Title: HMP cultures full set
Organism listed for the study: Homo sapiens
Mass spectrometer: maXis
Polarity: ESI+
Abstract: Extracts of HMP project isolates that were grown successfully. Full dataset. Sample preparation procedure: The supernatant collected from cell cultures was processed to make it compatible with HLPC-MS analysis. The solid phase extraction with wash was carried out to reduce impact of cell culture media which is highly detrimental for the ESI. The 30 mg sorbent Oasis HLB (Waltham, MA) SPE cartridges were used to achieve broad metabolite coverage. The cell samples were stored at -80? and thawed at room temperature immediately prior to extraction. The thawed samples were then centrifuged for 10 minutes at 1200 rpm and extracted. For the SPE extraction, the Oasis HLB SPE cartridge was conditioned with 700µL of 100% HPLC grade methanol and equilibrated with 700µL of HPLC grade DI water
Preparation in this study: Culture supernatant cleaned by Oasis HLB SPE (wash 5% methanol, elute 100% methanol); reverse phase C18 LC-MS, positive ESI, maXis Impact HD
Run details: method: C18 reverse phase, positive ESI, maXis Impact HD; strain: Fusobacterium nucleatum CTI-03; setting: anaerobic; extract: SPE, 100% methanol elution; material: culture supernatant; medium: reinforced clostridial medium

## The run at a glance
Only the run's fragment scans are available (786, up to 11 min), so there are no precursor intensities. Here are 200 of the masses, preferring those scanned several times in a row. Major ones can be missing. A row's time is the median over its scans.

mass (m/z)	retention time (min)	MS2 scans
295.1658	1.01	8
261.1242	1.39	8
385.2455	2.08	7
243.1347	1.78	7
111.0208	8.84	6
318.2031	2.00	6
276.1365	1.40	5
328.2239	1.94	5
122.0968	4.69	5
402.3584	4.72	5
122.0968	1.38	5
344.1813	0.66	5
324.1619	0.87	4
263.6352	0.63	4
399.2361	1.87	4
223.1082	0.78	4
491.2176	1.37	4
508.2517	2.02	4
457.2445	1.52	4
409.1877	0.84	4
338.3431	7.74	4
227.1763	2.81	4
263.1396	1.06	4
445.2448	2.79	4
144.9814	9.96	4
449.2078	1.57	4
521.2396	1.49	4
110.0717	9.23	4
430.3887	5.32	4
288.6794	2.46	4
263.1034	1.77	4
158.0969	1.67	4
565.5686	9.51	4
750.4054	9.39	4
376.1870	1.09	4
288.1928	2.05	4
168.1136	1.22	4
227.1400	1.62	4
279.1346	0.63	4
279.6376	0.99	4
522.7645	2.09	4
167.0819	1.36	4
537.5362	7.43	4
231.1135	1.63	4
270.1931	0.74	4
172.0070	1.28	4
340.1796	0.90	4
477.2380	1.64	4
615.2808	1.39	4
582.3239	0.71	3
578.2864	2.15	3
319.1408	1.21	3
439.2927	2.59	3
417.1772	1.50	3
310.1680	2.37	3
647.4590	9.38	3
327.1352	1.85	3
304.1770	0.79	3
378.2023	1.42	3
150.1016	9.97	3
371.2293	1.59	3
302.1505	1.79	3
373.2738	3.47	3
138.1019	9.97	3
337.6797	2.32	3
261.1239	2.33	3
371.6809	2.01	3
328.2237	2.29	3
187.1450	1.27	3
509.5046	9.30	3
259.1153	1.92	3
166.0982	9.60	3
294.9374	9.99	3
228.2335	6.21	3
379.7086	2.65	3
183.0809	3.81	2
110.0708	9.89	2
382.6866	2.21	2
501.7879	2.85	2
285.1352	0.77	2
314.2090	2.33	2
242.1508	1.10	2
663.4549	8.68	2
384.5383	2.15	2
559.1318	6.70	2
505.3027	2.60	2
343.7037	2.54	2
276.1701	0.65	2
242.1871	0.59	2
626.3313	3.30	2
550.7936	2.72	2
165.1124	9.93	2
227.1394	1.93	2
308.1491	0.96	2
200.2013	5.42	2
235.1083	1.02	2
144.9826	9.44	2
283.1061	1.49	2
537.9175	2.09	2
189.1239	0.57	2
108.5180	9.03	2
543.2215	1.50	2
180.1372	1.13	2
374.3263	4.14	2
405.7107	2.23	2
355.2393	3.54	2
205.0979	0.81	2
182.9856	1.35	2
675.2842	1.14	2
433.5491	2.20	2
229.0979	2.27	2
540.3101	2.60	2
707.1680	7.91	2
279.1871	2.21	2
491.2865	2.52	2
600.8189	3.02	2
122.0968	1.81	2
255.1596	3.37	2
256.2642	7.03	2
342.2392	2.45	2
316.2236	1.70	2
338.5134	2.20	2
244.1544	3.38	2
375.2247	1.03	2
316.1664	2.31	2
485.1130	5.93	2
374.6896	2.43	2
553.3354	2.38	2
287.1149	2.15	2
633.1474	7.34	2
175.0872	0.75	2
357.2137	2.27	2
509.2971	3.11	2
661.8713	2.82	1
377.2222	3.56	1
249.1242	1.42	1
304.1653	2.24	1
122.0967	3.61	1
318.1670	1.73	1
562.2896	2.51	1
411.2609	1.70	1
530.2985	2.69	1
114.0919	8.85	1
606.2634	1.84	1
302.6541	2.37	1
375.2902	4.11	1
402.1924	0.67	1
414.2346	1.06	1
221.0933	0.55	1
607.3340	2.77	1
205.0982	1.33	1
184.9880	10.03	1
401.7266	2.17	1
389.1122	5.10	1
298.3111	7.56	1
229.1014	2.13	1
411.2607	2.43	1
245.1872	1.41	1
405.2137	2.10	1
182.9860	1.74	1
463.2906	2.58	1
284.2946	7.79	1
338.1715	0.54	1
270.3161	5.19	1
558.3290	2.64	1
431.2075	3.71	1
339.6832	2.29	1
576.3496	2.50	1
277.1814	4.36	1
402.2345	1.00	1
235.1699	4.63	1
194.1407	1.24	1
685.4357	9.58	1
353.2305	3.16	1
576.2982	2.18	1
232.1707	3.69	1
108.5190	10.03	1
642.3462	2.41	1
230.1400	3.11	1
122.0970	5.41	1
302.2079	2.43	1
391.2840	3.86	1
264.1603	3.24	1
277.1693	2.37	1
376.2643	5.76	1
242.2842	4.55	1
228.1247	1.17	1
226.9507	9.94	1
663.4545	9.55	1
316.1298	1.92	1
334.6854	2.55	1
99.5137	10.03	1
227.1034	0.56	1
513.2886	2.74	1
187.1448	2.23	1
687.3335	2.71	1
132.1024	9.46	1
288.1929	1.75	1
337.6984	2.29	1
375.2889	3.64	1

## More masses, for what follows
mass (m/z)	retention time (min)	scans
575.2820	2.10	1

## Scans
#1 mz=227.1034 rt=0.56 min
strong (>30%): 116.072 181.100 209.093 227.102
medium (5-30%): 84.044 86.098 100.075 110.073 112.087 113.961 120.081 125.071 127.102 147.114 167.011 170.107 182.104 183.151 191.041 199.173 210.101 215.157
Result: Tentatively Cyclo(Pro-Glu), O=C(O)CCC1NC(=O)C2CCCN2C1=O or a related isomer (C10H14N2O4, [M+H]+). Class: Carboxylic acids and derivatives.
Peak assignments:
- 210.101 = C10H14N2O3+•
- 209.093 = C10H13N2O3+ (loss of H2O)
- 125.071 = C6H9N2O+
- 120.081 = C8H10N+
- 116.072 = C5H10NO2+
- 100.075 = C5H10NO+
- 84.044 = C4H6NO+

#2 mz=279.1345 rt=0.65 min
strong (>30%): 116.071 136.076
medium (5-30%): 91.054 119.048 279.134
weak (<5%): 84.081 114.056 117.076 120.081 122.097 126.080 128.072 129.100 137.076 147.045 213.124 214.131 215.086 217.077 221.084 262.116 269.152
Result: Neutral formula C14H18N2O4 ([M+H]+); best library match tyrosyl-proline, SMILES NC(Cc1ccc(O)cc1)C(=O)N1CCCC1C(=O)O. Compound class: Organic acids and derivatives > Carboxylic acids and derivatives.
Peak assignments:
- 279.134 = precursor
- 136.076 = C8H10NO+ tyrosine immonium
- 120.081 = C8H10N+ phenylalanine immonium
- 119.048 = C8H7O+
- 116.071 = C5H10NO2+ (*N1CCCC1C(=O)O)
- 91.054 = C7H7+ benzyl/tropylium
- 84.081 = C5H10N+

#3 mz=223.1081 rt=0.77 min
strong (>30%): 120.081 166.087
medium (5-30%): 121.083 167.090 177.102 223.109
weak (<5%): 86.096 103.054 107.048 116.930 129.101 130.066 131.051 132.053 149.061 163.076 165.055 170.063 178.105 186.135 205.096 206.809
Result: Glycyl-L-phenylalanine, C11H14N2O3, [M+H]+, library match (level 2). SMILES NCC(=O)NC(Cc1ccccc1)C(=O)O. Belongs to Organic acids and derivatives / Carboxylic acids and derivatives.
Peak assignments:
- 223.109 = precursor
- 205.096 = C11H13N2O2+ (loss of H2O)
- 177.102 = C10H13N2O+ (loss of CH2O2)
- 166.087 = C9H12NO2+ (*NC(Cc1ccccc1)C(=O)O)
- 165.055 = C9H9O3+ (loss of C2H6N2)
- 120.081 = C8H10N+ phenylalanine immonium
- 103.054 = C8H7+

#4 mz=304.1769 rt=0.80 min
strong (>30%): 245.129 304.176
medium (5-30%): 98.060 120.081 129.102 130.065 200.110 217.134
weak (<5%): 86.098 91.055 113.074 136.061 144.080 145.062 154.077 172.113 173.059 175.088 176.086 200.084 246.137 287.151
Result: Likely N=C(N)NCCCC1NC(=O)C(Cc2ccccc2)NC1=O or a close isomer (C15H21N5O2, [M+H]+). Class: Carboxylic acids and derivatives.
Peak assignments:
- 304.176 = precursor
- 287.151 = C15H19N4O2+ (loss of NH3)
- 245.129 = C14H17N2O2+ (loss of CH5N3)
- 217.134 = C13H17N2O+ (loss of C2H5N3O)
- 173.059 = C11H9O2+
- 172.113 = C12H14N+
- 144.080 = C10H10N+
- 136.061 = C5H6N5+
- 130.065 = C9H8N+
- 129.102 = C6H13N2O+
- 120.081 = C8H10N+
- 98.060 = C5H8NO+
- 91.055 = C7H7+
- 86.098 = C5H12N+

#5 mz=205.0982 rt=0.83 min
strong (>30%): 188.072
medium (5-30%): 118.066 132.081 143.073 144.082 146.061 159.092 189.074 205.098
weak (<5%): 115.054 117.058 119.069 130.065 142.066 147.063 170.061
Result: Level 2: Tryptophan | C11H12N2O2 | [M+H]+ | NC(Cc1c[nH]c2ccccc12)C(=O)O Alternative with the same formula: O=C(O)CNCc1c[nH]c2ccccc12. (Indoles and derivatives).
Peak assignments:
- 205.098 = precursor
- 188.072 = C11H10NO2+ (loss of NH3)
- 170.061 = C11H8NO+ (loss of H2O + NH3)
- 159.092 = C10H11N2+ (loss of CH2O2)
- 146.061 = C9H8NO+ (loss of C2H5NO)
- 144.082 = C10H10N+ (loss of CH3NO2)
- 142.066 = C10H8N+ (loss of CH5NO2)
- 132.081 = C9H10N+ (loss of C2H3NO2)
- 130.065 = C9H8N+ (loss of C2H5NO2)
- 118.066 = C8H8N+ (loss of C3H5NO2)
- 115.054 = C9H7+ (loss of C2H6N2O2)

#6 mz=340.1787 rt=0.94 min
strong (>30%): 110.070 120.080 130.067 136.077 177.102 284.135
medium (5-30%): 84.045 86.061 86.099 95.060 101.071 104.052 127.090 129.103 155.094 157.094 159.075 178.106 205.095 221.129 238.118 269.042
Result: Likely Alogliptin, Cn1c(=O)cc(N2CCCC(N)C2)n(Cc2ccccc2C#N)c1=O or a close isomer (C18H21N5O2, [M+H]+). A better scan would help confirm this.
Peak assignments:
- 221.129 = C12H17N2O2+
- 205.095 = C9H11N5O+•
- 177.102 = C10H13N2O+
- 155.094 = C6H11N4O+
- 129.103 = C6H13N2O+
- 120.080 = C8H10N+
- 110.070 = C5H8N3+
- 101.071 = C4H9N2O+
- 95.060 = C5H7N2+
- 84.045 = C4H6NO+
Candidates for C18H21N5O2 [M+H]+, with the chance of each:
- 42% Alogliptin, Cn1c(=O)cc(N2CCCC(N)C2)n(Cc2ccccc2C#N)c1=O
- 58% something else

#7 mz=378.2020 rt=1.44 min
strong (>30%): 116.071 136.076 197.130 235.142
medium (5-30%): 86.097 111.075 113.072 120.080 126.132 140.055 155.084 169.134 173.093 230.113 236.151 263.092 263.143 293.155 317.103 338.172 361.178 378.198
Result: Tentatively Tyr-Val-Pro, CC(C)C(NC(=O)C(N)Cc1ccc(O)cc1)C(=O)N1CCCC1C(=O)O or a related isomer (C19H27N3O5, [M+H]+). Class: Carboxylic acids and derivatives.
Peak assignments:
- 378.198 = precursor
- 338.172 = C16H24N3O5+ (loss of C3H4)
- 263.143 = C17H17N3+•
- 263.092 = C14H15O5+
- 236.151 = C10H22NO5+
- 230.113 = C9H16N3O4+
- 173.093 = C7H13N2O3+
- 169.134 = C9H17N2O+
- 140.055 = C3H10NO5+
- 136.076 = C8H10NO+
- 120.080 = C8H10N+
- 116.071 = C5H10NO2+
- 113.072 = C5H9N2O+
- 86.097 = C5H12N+

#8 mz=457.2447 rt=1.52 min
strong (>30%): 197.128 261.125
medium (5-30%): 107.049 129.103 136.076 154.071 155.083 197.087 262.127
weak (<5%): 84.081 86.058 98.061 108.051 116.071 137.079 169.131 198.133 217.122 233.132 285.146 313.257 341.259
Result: Tentatively Mabetailiamide, CC(C)C1NC(=O)C2CCCN2C(=O)C(Cc2ccc(O)cc2)NC(=O)C2CCCN2C1=O or a related isomer (C24H32N4O5, [M+H]+). Class: Carboxylic acids and derivatives.
Peak assignments:
- 341.259 = C22H33N2O+
- 197.128 = C10H17N2O2+
- 197.087 = C4H13N4O5+
- 154.071 = C4H12NO5+
- 136.076 = C8H10NO+
- 129.103 = C6H13N2O+
- 107.049 = C7H7O+
- 84.081 = C5H10N+

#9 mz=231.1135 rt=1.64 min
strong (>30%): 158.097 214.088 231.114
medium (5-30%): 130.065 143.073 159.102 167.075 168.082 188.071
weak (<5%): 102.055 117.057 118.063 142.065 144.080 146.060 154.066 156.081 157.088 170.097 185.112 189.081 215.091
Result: Tetrahydroharman-3-carboxylic acid, C13H14N2O2, [M+H]+, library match (level 2). SMILES CC1NC(C(=O)O)Cc2c1[nH]c1ccccc21. Belongs to Harmala alkaloids.
Peak assignments:
- 231.114 = precursor
- 214.088 = C13H12NO2+ (loss of NH3)
- 188.071 = C11H10NO2+ (loss of C2H5N)
- 170.097 = C12H12N+ (loss of CH3NO2)
- 168.082 = C12H10N+ (loss of CH5NO2)
- 158.097 = C11H12N+ (loss of C2H3NO2)
- 156.081 = C11H10N+ (loss of C2H5NO2)
- 154.066 = C11H8N+ (loss of C2H7NO2)
- 146.060 = C9H8NO+ (loss of C4H7NO)
- 144.080 = C10H10N+ (loss of C3H5NO2)
- 143.073 = C10H9N+•
- 142.065 = C10H8N+ (loss of C3H7NO2)
- 130.065 = C9H8N+ indolylmethyl (quinolinium)
- 102.055 = C4H8NO2+

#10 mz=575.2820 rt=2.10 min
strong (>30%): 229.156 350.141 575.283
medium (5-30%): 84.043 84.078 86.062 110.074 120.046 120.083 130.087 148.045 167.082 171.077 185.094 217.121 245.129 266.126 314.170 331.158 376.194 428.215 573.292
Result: Tentatively NC(=O)CCC(NC(=O)C1CCCN1C(=O)C1CCCN1C(=O)C(N)Cc1ccccc1)C(=O)NC(CO)C(=O)O or a related isomer (C27H38N6O8, [M+H]+). Class: Polypeptides. A better scan would help confirm this.
Peak assignments:
- 575.283 = precursor
- 376.194 = C17H30NO8+
- 331.158 = C8H23N6O8+
- 314.170 = C14H24N3O5+
- 266.126 = C11H16N5O3+
- 245.129 = C14H17N2O2+
- 229.156 = C11H21N2O3+
- 171.077 = C7H11N2O3+
- 167.082 = C8H11N2O2+
- 130.087 = C6H12NO2+
- 84.043 = C4H6NO+

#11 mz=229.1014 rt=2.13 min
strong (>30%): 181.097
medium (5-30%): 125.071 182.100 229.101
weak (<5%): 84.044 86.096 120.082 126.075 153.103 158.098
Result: Tentatively cyclo(methionylpropyl), CSCCC1NC(=O)C2CCCN2C1=O or a related isomer (C10H16N2O2S, [M+H]+).
Peak assignments:
- 229.101 = precursor
- 181.097 = C9H13N2O2+ (loss of CH4S)
- 125.071 = C6H9N2O+

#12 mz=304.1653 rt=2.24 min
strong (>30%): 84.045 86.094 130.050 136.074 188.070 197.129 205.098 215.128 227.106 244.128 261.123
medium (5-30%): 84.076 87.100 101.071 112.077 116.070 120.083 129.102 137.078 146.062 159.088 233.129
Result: Tentatively Val-trp, CC(C)C(N)C(=O)NC(Cc1c[nH]c2ccccc12)C(=O)O or a related isomer (C16H21N3O3, [M+H]+).
Peak assignments:
- 261.123 = C14H17N2O3+ (loss of C2H5N)
- 233.129 = C13H17N2O2+ (loss of C3H5NO)
- 227.106 = C15H15O2+ (loss of CH7N3O)
- 205.098 = C11H13N2O2+ (loss of C5H9NO)
- 197.129 = C10H17N2O2+
- 188.070 = C11H10NO2+
- 130.050 = C5H8NO3+
- 129.102 = C6H13N2O+
- 116.070 = C5H10NO2+
- 112.077 = C6H10NO+
- 101.071 = C4H9N2O+
- 84.045 = C4H6NO+
Candidates for C16H21N3O3 [M+H]+, with the chance of each:
- 19% Val-trp, CC(C)C(N)C(=O)NC(Cc1c[nH]c2ccccc12)C(=O)O
- 17% tryptophylvaline, CC(C)C(NC(=O)C(N)Cc1c[nH]c2ccccc12)C(=O)O
- 64% something else

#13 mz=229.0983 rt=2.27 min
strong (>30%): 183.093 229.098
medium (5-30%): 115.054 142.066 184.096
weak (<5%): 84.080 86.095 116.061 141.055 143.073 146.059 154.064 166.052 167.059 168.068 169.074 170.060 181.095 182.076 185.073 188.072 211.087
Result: Likely CC1=NC(C(=O)O)Cc2c1[nH]c1ccccc21 (C13H12N2O2, [M+H]+).
Peak assignments:
- 229.098 = precursor
- 183.093 = C12H11N2+ (loss of CH2O2)
- 142.066 = C10H8N+ (loss of C3H5NO2)
- 115.054 = C9H7+
Candidates for C13H12N2O2 [M+H]+, with the chance of each:
- 71% CC1=NC(C(=O)O)Cc2c1[nH]c1ccccc21
- 29% something else

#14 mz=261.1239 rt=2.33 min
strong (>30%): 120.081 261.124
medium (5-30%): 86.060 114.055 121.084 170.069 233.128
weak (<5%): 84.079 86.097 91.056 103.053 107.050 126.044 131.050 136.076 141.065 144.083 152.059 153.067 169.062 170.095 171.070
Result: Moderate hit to cyclo(Phe-4-Hyp), O=C1NC(Cc2ccccc2)C(=O)N2CC(O)CC12; C14H16N2O3 as [M+H]+. The formula is firmer than the structure. Compound class: Carboxylic acids and derivatives.
Peak assignments:
- 261.124 = precursor
- 233.128 = C13H17N2O2+ (loss of CO)
- 170.069 = C7H10N2O3+•
- 131.050 = C9H7O+
- 120.081 = C8H10N+
- 114.055 = C5H8NO2+

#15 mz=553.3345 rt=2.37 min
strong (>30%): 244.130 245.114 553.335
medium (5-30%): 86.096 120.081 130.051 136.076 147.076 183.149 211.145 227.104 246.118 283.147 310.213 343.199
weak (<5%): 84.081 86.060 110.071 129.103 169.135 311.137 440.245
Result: Tentatively CC(C)CC(N)C(=O)N1CCCC1C(=O)NC(C(=O)N1CCCC1C(=O)NC(CCC(N)=O)C(=O)O)C(C)C or a related isomer (C26H44N6O7, [M+H]+).
Peak assignments:
- 553.335 = precursor
- 310.213 = C16H28N3O3+
- 283.147 = C22H19+
- 244.130 = C10H18N3O4+
- 211.145 = C11H19N2O2+
- 183.149 = C10H19N2O+
- 147.076 = C5H11N2O3+
- 136.076 = C8H10NO+
- 130.051 = C5H8NO3+
- 120.081 = C8H10N+
- 86.096 = C5H12N+

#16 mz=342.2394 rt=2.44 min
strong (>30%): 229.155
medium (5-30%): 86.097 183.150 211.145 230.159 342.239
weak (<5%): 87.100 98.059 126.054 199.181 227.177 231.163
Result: C17H31N3O4, seen as [M+H]+. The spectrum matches diprotin A, CCC(C)C(N)C(=O)N1CCCC1C(=O)NC(C(=O)O)C(C)CC (MSI level 2). Isomers are not excluded. Class: Carboxylic acids and derivatives.
Peak assignments:
- 342.239 = precursor
- 229.155 = C11H21N2O3+
- 211.145 = C11H19N2O2+
- 183.150 = C10H19N2O+
- 126.054 = C6H8NO2+
- 98.059 = C5H8NO+
- 86.097 = C5H12N+

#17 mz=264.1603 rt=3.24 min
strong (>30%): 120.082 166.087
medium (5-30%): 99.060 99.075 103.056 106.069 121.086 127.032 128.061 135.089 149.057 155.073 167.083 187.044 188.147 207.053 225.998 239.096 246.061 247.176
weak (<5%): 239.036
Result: Tentatively Phe-C6:0, CCCCCC(=O)NC(Cc1ccccc1)C(=O)O or a related isomer (C15H21NO3, [M+H]+). A better scan would help confirm this.
Peak assignments:
- 166.087 = C9H12NO2+ (loss of C6H10O)
- 120.082 = C8H10N+
Candidates for C15H21NO3 [M+H]+, with the chance of each:
- 18% Phe-C6:0, CCCCCC(=O)NC(Cc1ccccc1)C(=O)O
- 9% 2-(4-methylpentanoylamino)-3-phenylpropanoic acid, CC(C)CCC(=O)NC(Cc1ccccc1)C(=O)O
- 73% something else

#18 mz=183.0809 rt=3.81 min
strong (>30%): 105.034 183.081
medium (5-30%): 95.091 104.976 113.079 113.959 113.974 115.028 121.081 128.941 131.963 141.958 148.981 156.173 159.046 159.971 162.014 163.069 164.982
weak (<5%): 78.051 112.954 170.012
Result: Tentatively Benzophenone, O=C(c1ccccc1)c1ccccc1 (C13H10O, [M+H]+). Class: Benzene and substituted derivatives.
Peak assignments:
- 183.081 = precursor
- 105.034 = C7H5O+ (loss of C6H6)
Candidates for C13H10O [M+H]+, with the chance of each:
- 57% Benzophenone, O=C(c1ccccc1)c1ccccc1
- 43% something else

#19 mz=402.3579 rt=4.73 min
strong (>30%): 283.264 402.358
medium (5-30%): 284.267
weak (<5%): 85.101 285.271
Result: Likely 2-hexadecanoyloxyethyl-bis(2-hydroxyethyl)-methylazanium, CCCCCCCCCCCCCCCC(=O)OCC[N+](C)(CCO)CCO or a close isomer (C23H48NO4, [M]+).
Peak assignments:
- 402.358 = precursor
- 283.264 = C18H35O2+

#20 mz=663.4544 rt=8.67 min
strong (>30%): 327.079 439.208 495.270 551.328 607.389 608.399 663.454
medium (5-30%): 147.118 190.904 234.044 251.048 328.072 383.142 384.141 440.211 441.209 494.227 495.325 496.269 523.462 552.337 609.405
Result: Tentatively Tris(2,4-di-tert-butylphenyl)phosphate, CC(C)(C)c1ccc(OP(=O)(Oc2ccc(C(C)(C)C)cc2C(C)(C)C)Oc2ccc(C(C)(C)C)cc2C(C)(C)C)c(C(C)(C)C)c1 (C42H63O4P, [M+H]+).
Peak assignments:
- 663.454 = precursor
- 608.399 = C38H57O4P+•
- 607.389 = C38H56O4P+ (loss of C4H8)
- 552.337 = C34H49O4P+•
- 551.328 = C34H48O4P+
- 383.142 = C22H24O4P+
- 147.118 = C11H15+
Candidates for C42H63O4P [M+H]+, with the chance of each:
- 50% Tris(2,4-di-tert-butylphenyl)phosphate, CC(C)(C)c1ccc(OP(=O)(Oc2ccc(C(C)(C)C)cc2C(C)(C)C)Oc2ccc(C(C)(C)C)cc2C(C)(C)C)c(C(C)(C)C)c1
- 6% tris(3,4-ditert-butylphenyl) phosphate, CC(C)(C)c1ccc(OP(=O)(Oc2ccc(C(C)(C)C)c(C(C)(C)C)c2)Oc2ccc(C(C)(C)C)c(C(C)(C)C)c2)cc1C(C)(C)C
- 5% tris(3,5-ditert-butylphenyl) phosphate, CC(C)(C)c1cc(OP(=O)(Oc2cc(C(C)(C)C)cc(C(C)(C)C)c2)Oc2cc(C(C)(C)C)cc(C(C)(C)C)c2)cc(C(C)(C)C)c1
- 4% tris[4-(2,4,4-trimethylpentan-2-yl)phenyl] phosphate, CC(C)(C)CC(C)(C)c1ccc(OP(=O)(Oc2ccc(C(C)(C)CC(C)(C)C)cc2)Oc2ccc(C(C)(C)CC(C)(C)C)cc2)cc1
- 35% something else

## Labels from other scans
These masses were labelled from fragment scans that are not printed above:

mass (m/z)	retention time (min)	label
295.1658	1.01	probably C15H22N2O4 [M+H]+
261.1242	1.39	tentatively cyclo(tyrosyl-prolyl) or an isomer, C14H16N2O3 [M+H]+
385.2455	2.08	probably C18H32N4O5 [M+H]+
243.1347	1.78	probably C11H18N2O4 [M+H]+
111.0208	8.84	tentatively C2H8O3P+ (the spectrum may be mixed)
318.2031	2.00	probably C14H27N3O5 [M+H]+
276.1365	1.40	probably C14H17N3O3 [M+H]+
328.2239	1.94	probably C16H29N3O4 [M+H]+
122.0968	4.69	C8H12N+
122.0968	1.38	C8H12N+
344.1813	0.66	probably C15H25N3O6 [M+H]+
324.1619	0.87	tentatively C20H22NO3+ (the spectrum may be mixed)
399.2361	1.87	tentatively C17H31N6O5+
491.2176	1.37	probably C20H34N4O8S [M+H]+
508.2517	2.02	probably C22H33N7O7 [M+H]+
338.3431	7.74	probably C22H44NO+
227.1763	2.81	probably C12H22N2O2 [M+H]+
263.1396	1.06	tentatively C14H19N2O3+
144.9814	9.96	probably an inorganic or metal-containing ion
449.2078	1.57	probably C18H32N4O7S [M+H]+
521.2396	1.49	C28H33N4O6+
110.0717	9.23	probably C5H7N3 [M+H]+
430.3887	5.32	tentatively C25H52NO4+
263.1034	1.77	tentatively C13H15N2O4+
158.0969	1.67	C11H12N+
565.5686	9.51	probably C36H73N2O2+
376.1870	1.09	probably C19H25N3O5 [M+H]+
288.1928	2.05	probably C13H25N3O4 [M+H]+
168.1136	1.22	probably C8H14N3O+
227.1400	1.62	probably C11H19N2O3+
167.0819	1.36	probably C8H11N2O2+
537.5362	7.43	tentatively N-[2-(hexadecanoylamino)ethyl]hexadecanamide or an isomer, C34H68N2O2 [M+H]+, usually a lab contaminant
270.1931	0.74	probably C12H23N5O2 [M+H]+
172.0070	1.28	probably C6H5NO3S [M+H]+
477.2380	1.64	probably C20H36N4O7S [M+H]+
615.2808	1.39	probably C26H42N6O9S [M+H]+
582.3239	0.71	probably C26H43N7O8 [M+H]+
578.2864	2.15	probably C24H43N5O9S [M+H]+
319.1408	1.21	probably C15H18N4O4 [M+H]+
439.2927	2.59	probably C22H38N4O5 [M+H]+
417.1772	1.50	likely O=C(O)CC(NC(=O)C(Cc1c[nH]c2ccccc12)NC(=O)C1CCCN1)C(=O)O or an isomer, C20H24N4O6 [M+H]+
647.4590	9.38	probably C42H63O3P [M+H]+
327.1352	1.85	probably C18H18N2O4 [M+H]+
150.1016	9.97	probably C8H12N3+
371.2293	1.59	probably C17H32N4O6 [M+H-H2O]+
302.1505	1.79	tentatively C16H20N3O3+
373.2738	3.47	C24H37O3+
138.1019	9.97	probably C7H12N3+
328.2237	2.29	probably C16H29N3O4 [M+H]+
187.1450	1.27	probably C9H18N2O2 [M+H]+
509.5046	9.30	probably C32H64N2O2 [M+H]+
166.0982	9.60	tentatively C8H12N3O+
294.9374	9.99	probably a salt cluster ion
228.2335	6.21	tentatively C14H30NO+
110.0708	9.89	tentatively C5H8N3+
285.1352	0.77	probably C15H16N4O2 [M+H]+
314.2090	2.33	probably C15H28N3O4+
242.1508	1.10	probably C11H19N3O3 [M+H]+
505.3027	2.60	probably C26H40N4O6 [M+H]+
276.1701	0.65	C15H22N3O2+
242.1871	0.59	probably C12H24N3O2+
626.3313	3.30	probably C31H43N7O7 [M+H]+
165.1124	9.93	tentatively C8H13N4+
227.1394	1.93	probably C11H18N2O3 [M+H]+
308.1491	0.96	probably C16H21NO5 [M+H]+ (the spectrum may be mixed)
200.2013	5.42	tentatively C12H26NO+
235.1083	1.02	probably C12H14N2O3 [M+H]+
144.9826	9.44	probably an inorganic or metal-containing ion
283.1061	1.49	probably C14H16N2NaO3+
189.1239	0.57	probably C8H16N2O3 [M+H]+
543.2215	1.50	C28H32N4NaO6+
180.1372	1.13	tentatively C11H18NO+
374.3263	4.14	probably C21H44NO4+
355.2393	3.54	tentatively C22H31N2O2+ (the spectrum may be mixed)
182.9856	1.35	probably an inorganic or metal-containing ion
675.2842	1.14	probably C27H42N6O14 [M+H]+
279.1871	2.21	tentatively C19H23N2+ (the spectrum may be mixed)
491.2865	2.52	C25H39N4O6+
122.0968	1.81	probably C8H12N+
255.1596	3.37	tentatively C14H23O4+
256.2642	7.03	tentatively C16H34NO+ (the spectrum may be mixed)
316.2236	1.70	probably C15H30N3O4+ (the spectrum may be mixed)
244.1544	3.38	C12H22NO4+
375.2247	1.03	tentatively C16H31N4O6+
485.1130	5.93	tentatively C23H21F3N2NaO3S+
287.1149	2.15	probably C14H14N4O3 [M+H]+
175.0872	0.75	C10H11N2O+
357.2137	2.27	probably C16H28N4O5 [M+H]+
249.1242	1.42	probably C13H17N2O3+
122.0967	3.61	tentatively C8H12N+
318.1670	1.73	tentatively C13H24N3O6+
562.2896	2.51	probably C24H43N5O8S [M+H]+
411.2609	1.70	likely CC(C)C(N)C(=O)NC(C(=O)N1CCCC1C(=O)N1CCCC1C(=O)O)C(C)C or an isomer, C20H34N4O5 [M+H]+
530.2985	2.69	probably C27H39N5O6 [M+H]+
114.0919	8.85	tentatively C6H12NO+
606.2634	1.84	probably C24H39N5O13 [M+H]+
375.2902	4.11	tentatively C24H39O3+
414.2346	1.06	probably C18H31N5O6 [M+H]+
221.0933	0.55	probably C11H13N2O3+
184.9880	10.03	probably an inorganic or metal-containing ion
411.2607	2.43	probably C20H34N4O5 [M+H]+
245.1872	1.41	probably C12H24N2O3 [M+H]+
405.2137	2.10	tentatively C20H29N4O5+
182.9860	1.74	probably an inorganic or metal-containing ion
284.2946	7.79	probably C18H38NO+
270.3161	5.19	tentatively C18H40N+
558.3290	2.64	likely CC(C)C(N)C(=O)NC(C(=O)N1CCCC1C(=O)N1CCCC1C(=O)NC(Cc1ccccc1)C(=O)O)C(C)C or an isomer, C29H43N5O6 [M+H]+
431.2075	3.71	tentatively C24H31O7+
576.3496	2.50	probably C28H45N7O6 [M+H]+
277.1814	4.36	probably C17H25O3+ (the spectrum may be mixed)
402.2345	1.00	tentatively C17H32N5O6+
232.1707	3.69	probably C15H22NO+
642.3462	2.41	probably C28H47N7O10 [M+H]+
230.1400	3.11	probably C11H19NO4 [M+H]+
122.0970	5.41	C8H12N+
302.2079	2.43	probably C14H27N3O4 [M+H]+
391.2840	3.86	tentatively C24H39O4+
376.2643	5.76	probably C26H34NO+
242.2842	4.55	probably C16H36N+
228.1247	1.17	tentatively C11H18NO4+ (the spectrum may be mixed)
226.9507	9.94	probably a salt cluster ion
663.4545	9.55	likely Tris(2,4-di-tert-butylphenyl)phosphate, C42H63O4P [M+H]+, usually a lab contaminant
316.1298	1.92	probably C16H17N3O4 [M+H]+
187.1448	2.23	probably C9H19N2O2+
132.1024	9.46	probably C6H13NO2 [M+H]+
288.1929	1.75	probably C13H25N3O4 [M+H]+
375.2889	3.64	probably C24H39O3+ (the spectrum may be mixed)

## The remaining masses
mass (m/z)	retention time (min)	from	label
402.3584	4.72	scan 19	likely 2-hexadecanoyloxyethyl-bis(2-hydroxyethyl)-methylazanium or an isomer, C23H48NO4 [M]+, usually a lab contaminant
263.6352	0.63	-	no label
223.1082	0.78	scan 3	putatively Glycyl-L-phenylalanine, C11H14N2O3 [M+H]+
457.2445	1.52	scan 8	tentatively Mabetailiamide or an isomer, C24H32N4O5 [M+H]+
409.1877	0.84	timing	probably [2M+H]+ of the molecule that gives 205.0979 (putatively Tryptophan or an isomer)
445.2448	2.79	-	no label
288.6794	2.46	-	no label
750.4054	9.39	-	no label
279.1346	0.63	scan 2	putatively tyrosyl-proline, C14H18N2O4 [M+H]+
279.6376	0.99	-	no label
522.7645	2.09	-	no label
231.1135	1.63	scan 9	putatively Tetrahydroharman-3-carboxylic acid, C13H14N2O2 [M+H]+
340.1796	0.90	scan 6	likely Alogliptin or an isomer, C18H21N5O2 [M+H]+
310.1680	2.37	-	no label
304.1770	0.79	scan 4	likely N=C(N)NCCCC1NC(=O)C(Cc2ccccc2)NC1=O or an isomer, C15H21N5O2 [M+H]+
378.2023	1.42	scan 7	tentatively Tyr-Val-Pro or an isomer, C19H27N3O5 [M+H]+
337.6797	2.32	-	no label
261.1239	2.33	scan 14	tentatively cyclo(Phe-4-Hyp) or an isomer, C14H16N2O3 [M+H]+
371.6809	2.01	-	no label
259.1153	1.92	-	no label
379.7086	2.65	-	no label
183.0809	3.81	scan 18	tentatively Benzophenone, C13H10O [M+H]+, usually a lab contaminant
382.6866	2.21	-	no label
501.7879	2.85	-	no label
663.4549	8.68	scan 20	tentatively Tris(2,4-di-tert-butylphenyl)phosphate, C42H63O4P [M+H]+, usually a lab contaminant
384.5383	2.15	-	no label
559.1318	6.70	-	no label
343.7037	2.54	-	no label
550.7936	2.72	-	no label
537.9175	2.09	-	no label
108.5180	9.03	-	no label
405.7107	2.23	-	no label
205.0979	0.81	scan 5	putatively Tryptophan or an isomer, C11H12N2O2 [M+H]+
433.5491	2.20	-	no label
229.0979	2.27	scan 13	likely CC1=NC(C(=O)O)Cc2c1[nH]c1ccccc21, C13H12N2O2 [M+H]+
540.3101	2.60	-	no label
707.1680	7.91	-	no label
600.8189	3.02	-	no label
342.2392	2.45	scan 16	putatively diprotin A or an isomer, C17H31N3O4 [M+H]+
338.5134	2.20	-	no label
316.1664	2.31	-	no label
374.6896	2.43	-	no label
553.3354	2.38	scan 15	tentatively CC(C)CC(N)C(=O)N1CCCC1C(=O)NC(C(=O)N1CCCC1C(=O)NC(CCC(N)=O)C(=O)O)C(C)C or an isomer, C26H44N6O7 [M+H]+
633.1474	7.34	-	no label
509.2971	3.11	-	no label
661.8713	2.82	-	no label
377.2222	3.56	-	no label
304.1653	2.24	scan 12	tentatively Val-trp or an isomer, C16H21N3O3 [M+H]+
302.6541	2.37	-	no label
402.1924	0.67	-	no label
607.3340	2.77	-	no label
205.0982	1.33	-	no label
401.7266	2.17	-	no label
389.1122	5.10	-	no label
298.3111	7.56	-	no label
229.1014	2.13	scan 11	tentatively cyclo(methionylpropyl) or an isomer, C10H16N2O2S [M+H]+
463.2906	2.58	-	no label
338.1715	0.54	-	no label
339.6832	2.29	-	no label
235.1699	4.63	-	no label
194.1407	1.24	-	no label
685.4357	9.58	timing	probably [M+Na]+ of the molecule that gives 663.4545 (likely Tris(2,4-di-tert-butylphenyl)phosphate), usually a lab contaminant
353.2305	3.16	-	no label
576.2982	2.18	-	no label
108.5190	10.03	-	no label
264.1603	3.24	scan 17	tentatively Phe-C6:0 or an isomer, C15H21NO3 [M+H]+
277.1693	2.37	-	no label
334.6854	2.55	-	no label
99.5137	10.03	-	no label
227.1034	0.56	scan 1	tentatively Cyclo(Pro-Glu) or an isomer, C10H14N2O4 [M+H]+
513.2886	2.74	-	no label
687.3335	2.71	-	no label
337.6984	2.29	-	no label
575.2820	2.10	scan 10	tentatively NC(=O)CCC(NC(=O)C1CCCN1C(=O)C1CCCN1C(=O)C(N)Cc1ccccc1)C(=O)NC(CO)C(=O)O or an isomer, C27H38N6O8 [M+H]+

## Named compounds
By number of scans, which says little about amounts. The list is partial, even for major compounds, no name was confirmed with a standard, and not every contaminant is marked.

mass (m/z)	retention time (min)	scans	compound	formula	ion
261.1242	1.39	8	tentatively cyclo(tyrosyl-prolyl) or an isomer	C14H16N2O3	[M+H]+
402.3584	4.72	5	likely 2-hexadecanoyloxyethyl-bis(2-hydroxyethyl)-methylazanium or an isomer, usually a lab contaminant	C23H48NO4	[M]+
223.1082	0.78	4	putatively Glycyl-L-phenylalanine	C11H14N2O3	[M+H]+
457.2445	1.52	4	tentatively Mabetailiamide or an isomer	C24H32N4O5	[M+H]+
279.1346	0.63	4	putatively tyrosyl-proline	C14H18N2O4	[M+H]+
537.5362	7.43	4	tentatively N-[2-(hexadecanoylamino)ethyl]hexadecanamide or an isomer, usually a lab contaminant	C34H68N2O2	[M+H]+
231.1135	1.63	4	putatively Tetrahydroharman-3-carboxylic acid	C13H14N2O2	[M+H]+
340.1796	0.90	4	likely Alogliptin or an isomer	C18H21N5O2	[M+H]+
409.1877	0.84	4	putatively Tryptophan or an isomer	C11H12N2O2	probably [2M+H]+
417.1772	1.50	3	likely O=C(O)CC(NC(=O)C(Cc1c[nH]c2ccccc12)NC(=O)C1CCCN1)C(=O)O or an isomer	C20H24N4O6	[M+H]+
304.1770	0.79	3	likely N=C(N)NCCCC1NC(=O)C(Cc2ccccc2)NC1=O or an isomer	C15H21N5O2	[M+H]+
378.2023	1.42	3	tentatively Tyr-Val-Pro or an isomer	C19H27N3O5	[M+H]+
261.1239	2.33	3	tentatively cyclo(Phe-4-Hyp) or an isomer	C14H16N2O3	[M+H]+
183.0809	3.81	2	tentatively Benzophenone, usually a lab contaminant	C13H10O	[M+H]+
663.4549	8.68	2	tentatively Tris(2,4-di-tert-butylphenyl)phosphate, usually a lab contaminant	C42H63O4P	[M+H]+
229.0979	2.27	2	likely CC1=NC(C(=O)O)Cc2c1[nH]c1ccccc21	C13H12N2O2	[M+H]+
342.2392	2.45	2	putatively diprotin A or an isomer	C17H31N3O4	[M+H]+
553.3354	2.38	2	tentatively CC(C)CC(N)C(=O)N1CCCC1C(=O)NC(C(=O)N1CCCC1C(=O)NC(CCC(N)=O)C(=O)O)C(C)C or an isomer	C26H44N6O7	[M+H]+
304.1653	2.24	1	tentatively Val-trp or an isomer	C16H21N3O3	[M+H]+
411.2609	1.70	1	likely CC(C)C(N)C(=O)NC(C(=O)N1CCCC1C(=O)N1CCCC1C(=O)O)C(C)C or an isomer	C20H34N4O5	[M+H]+
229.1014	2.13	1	tentatively cyclo(methionylpropyl) or an isomer	C10H16N2O2S	[M+H]+
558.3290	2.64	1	likely CC(C)C(N)C(=O)NC(C(=O)N1CCCC1C(=O)N1CCCC1C(=O)NC(Cc1ccccc1)C(=O)O)C(C)C or an isomer	C29H43N5O6	[M+H]+
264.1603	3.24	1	tentatively Phe-C6:0 or an isomer	C15H21NO3	[M+H]+
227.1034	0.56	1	tentatively Cyclo(Pro-Glu) or an isomer	C10H14N2O4	[M+H]+
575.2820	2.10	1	tentatively NC(=O)CCC(NC(=O)C1CCCN1C(=O)C1CCCN1C(=O)C(N)Cc1ccccc1)C(=O)NC(CO)C(=O)O or an isomer	C27H38N6O8	[M+H]+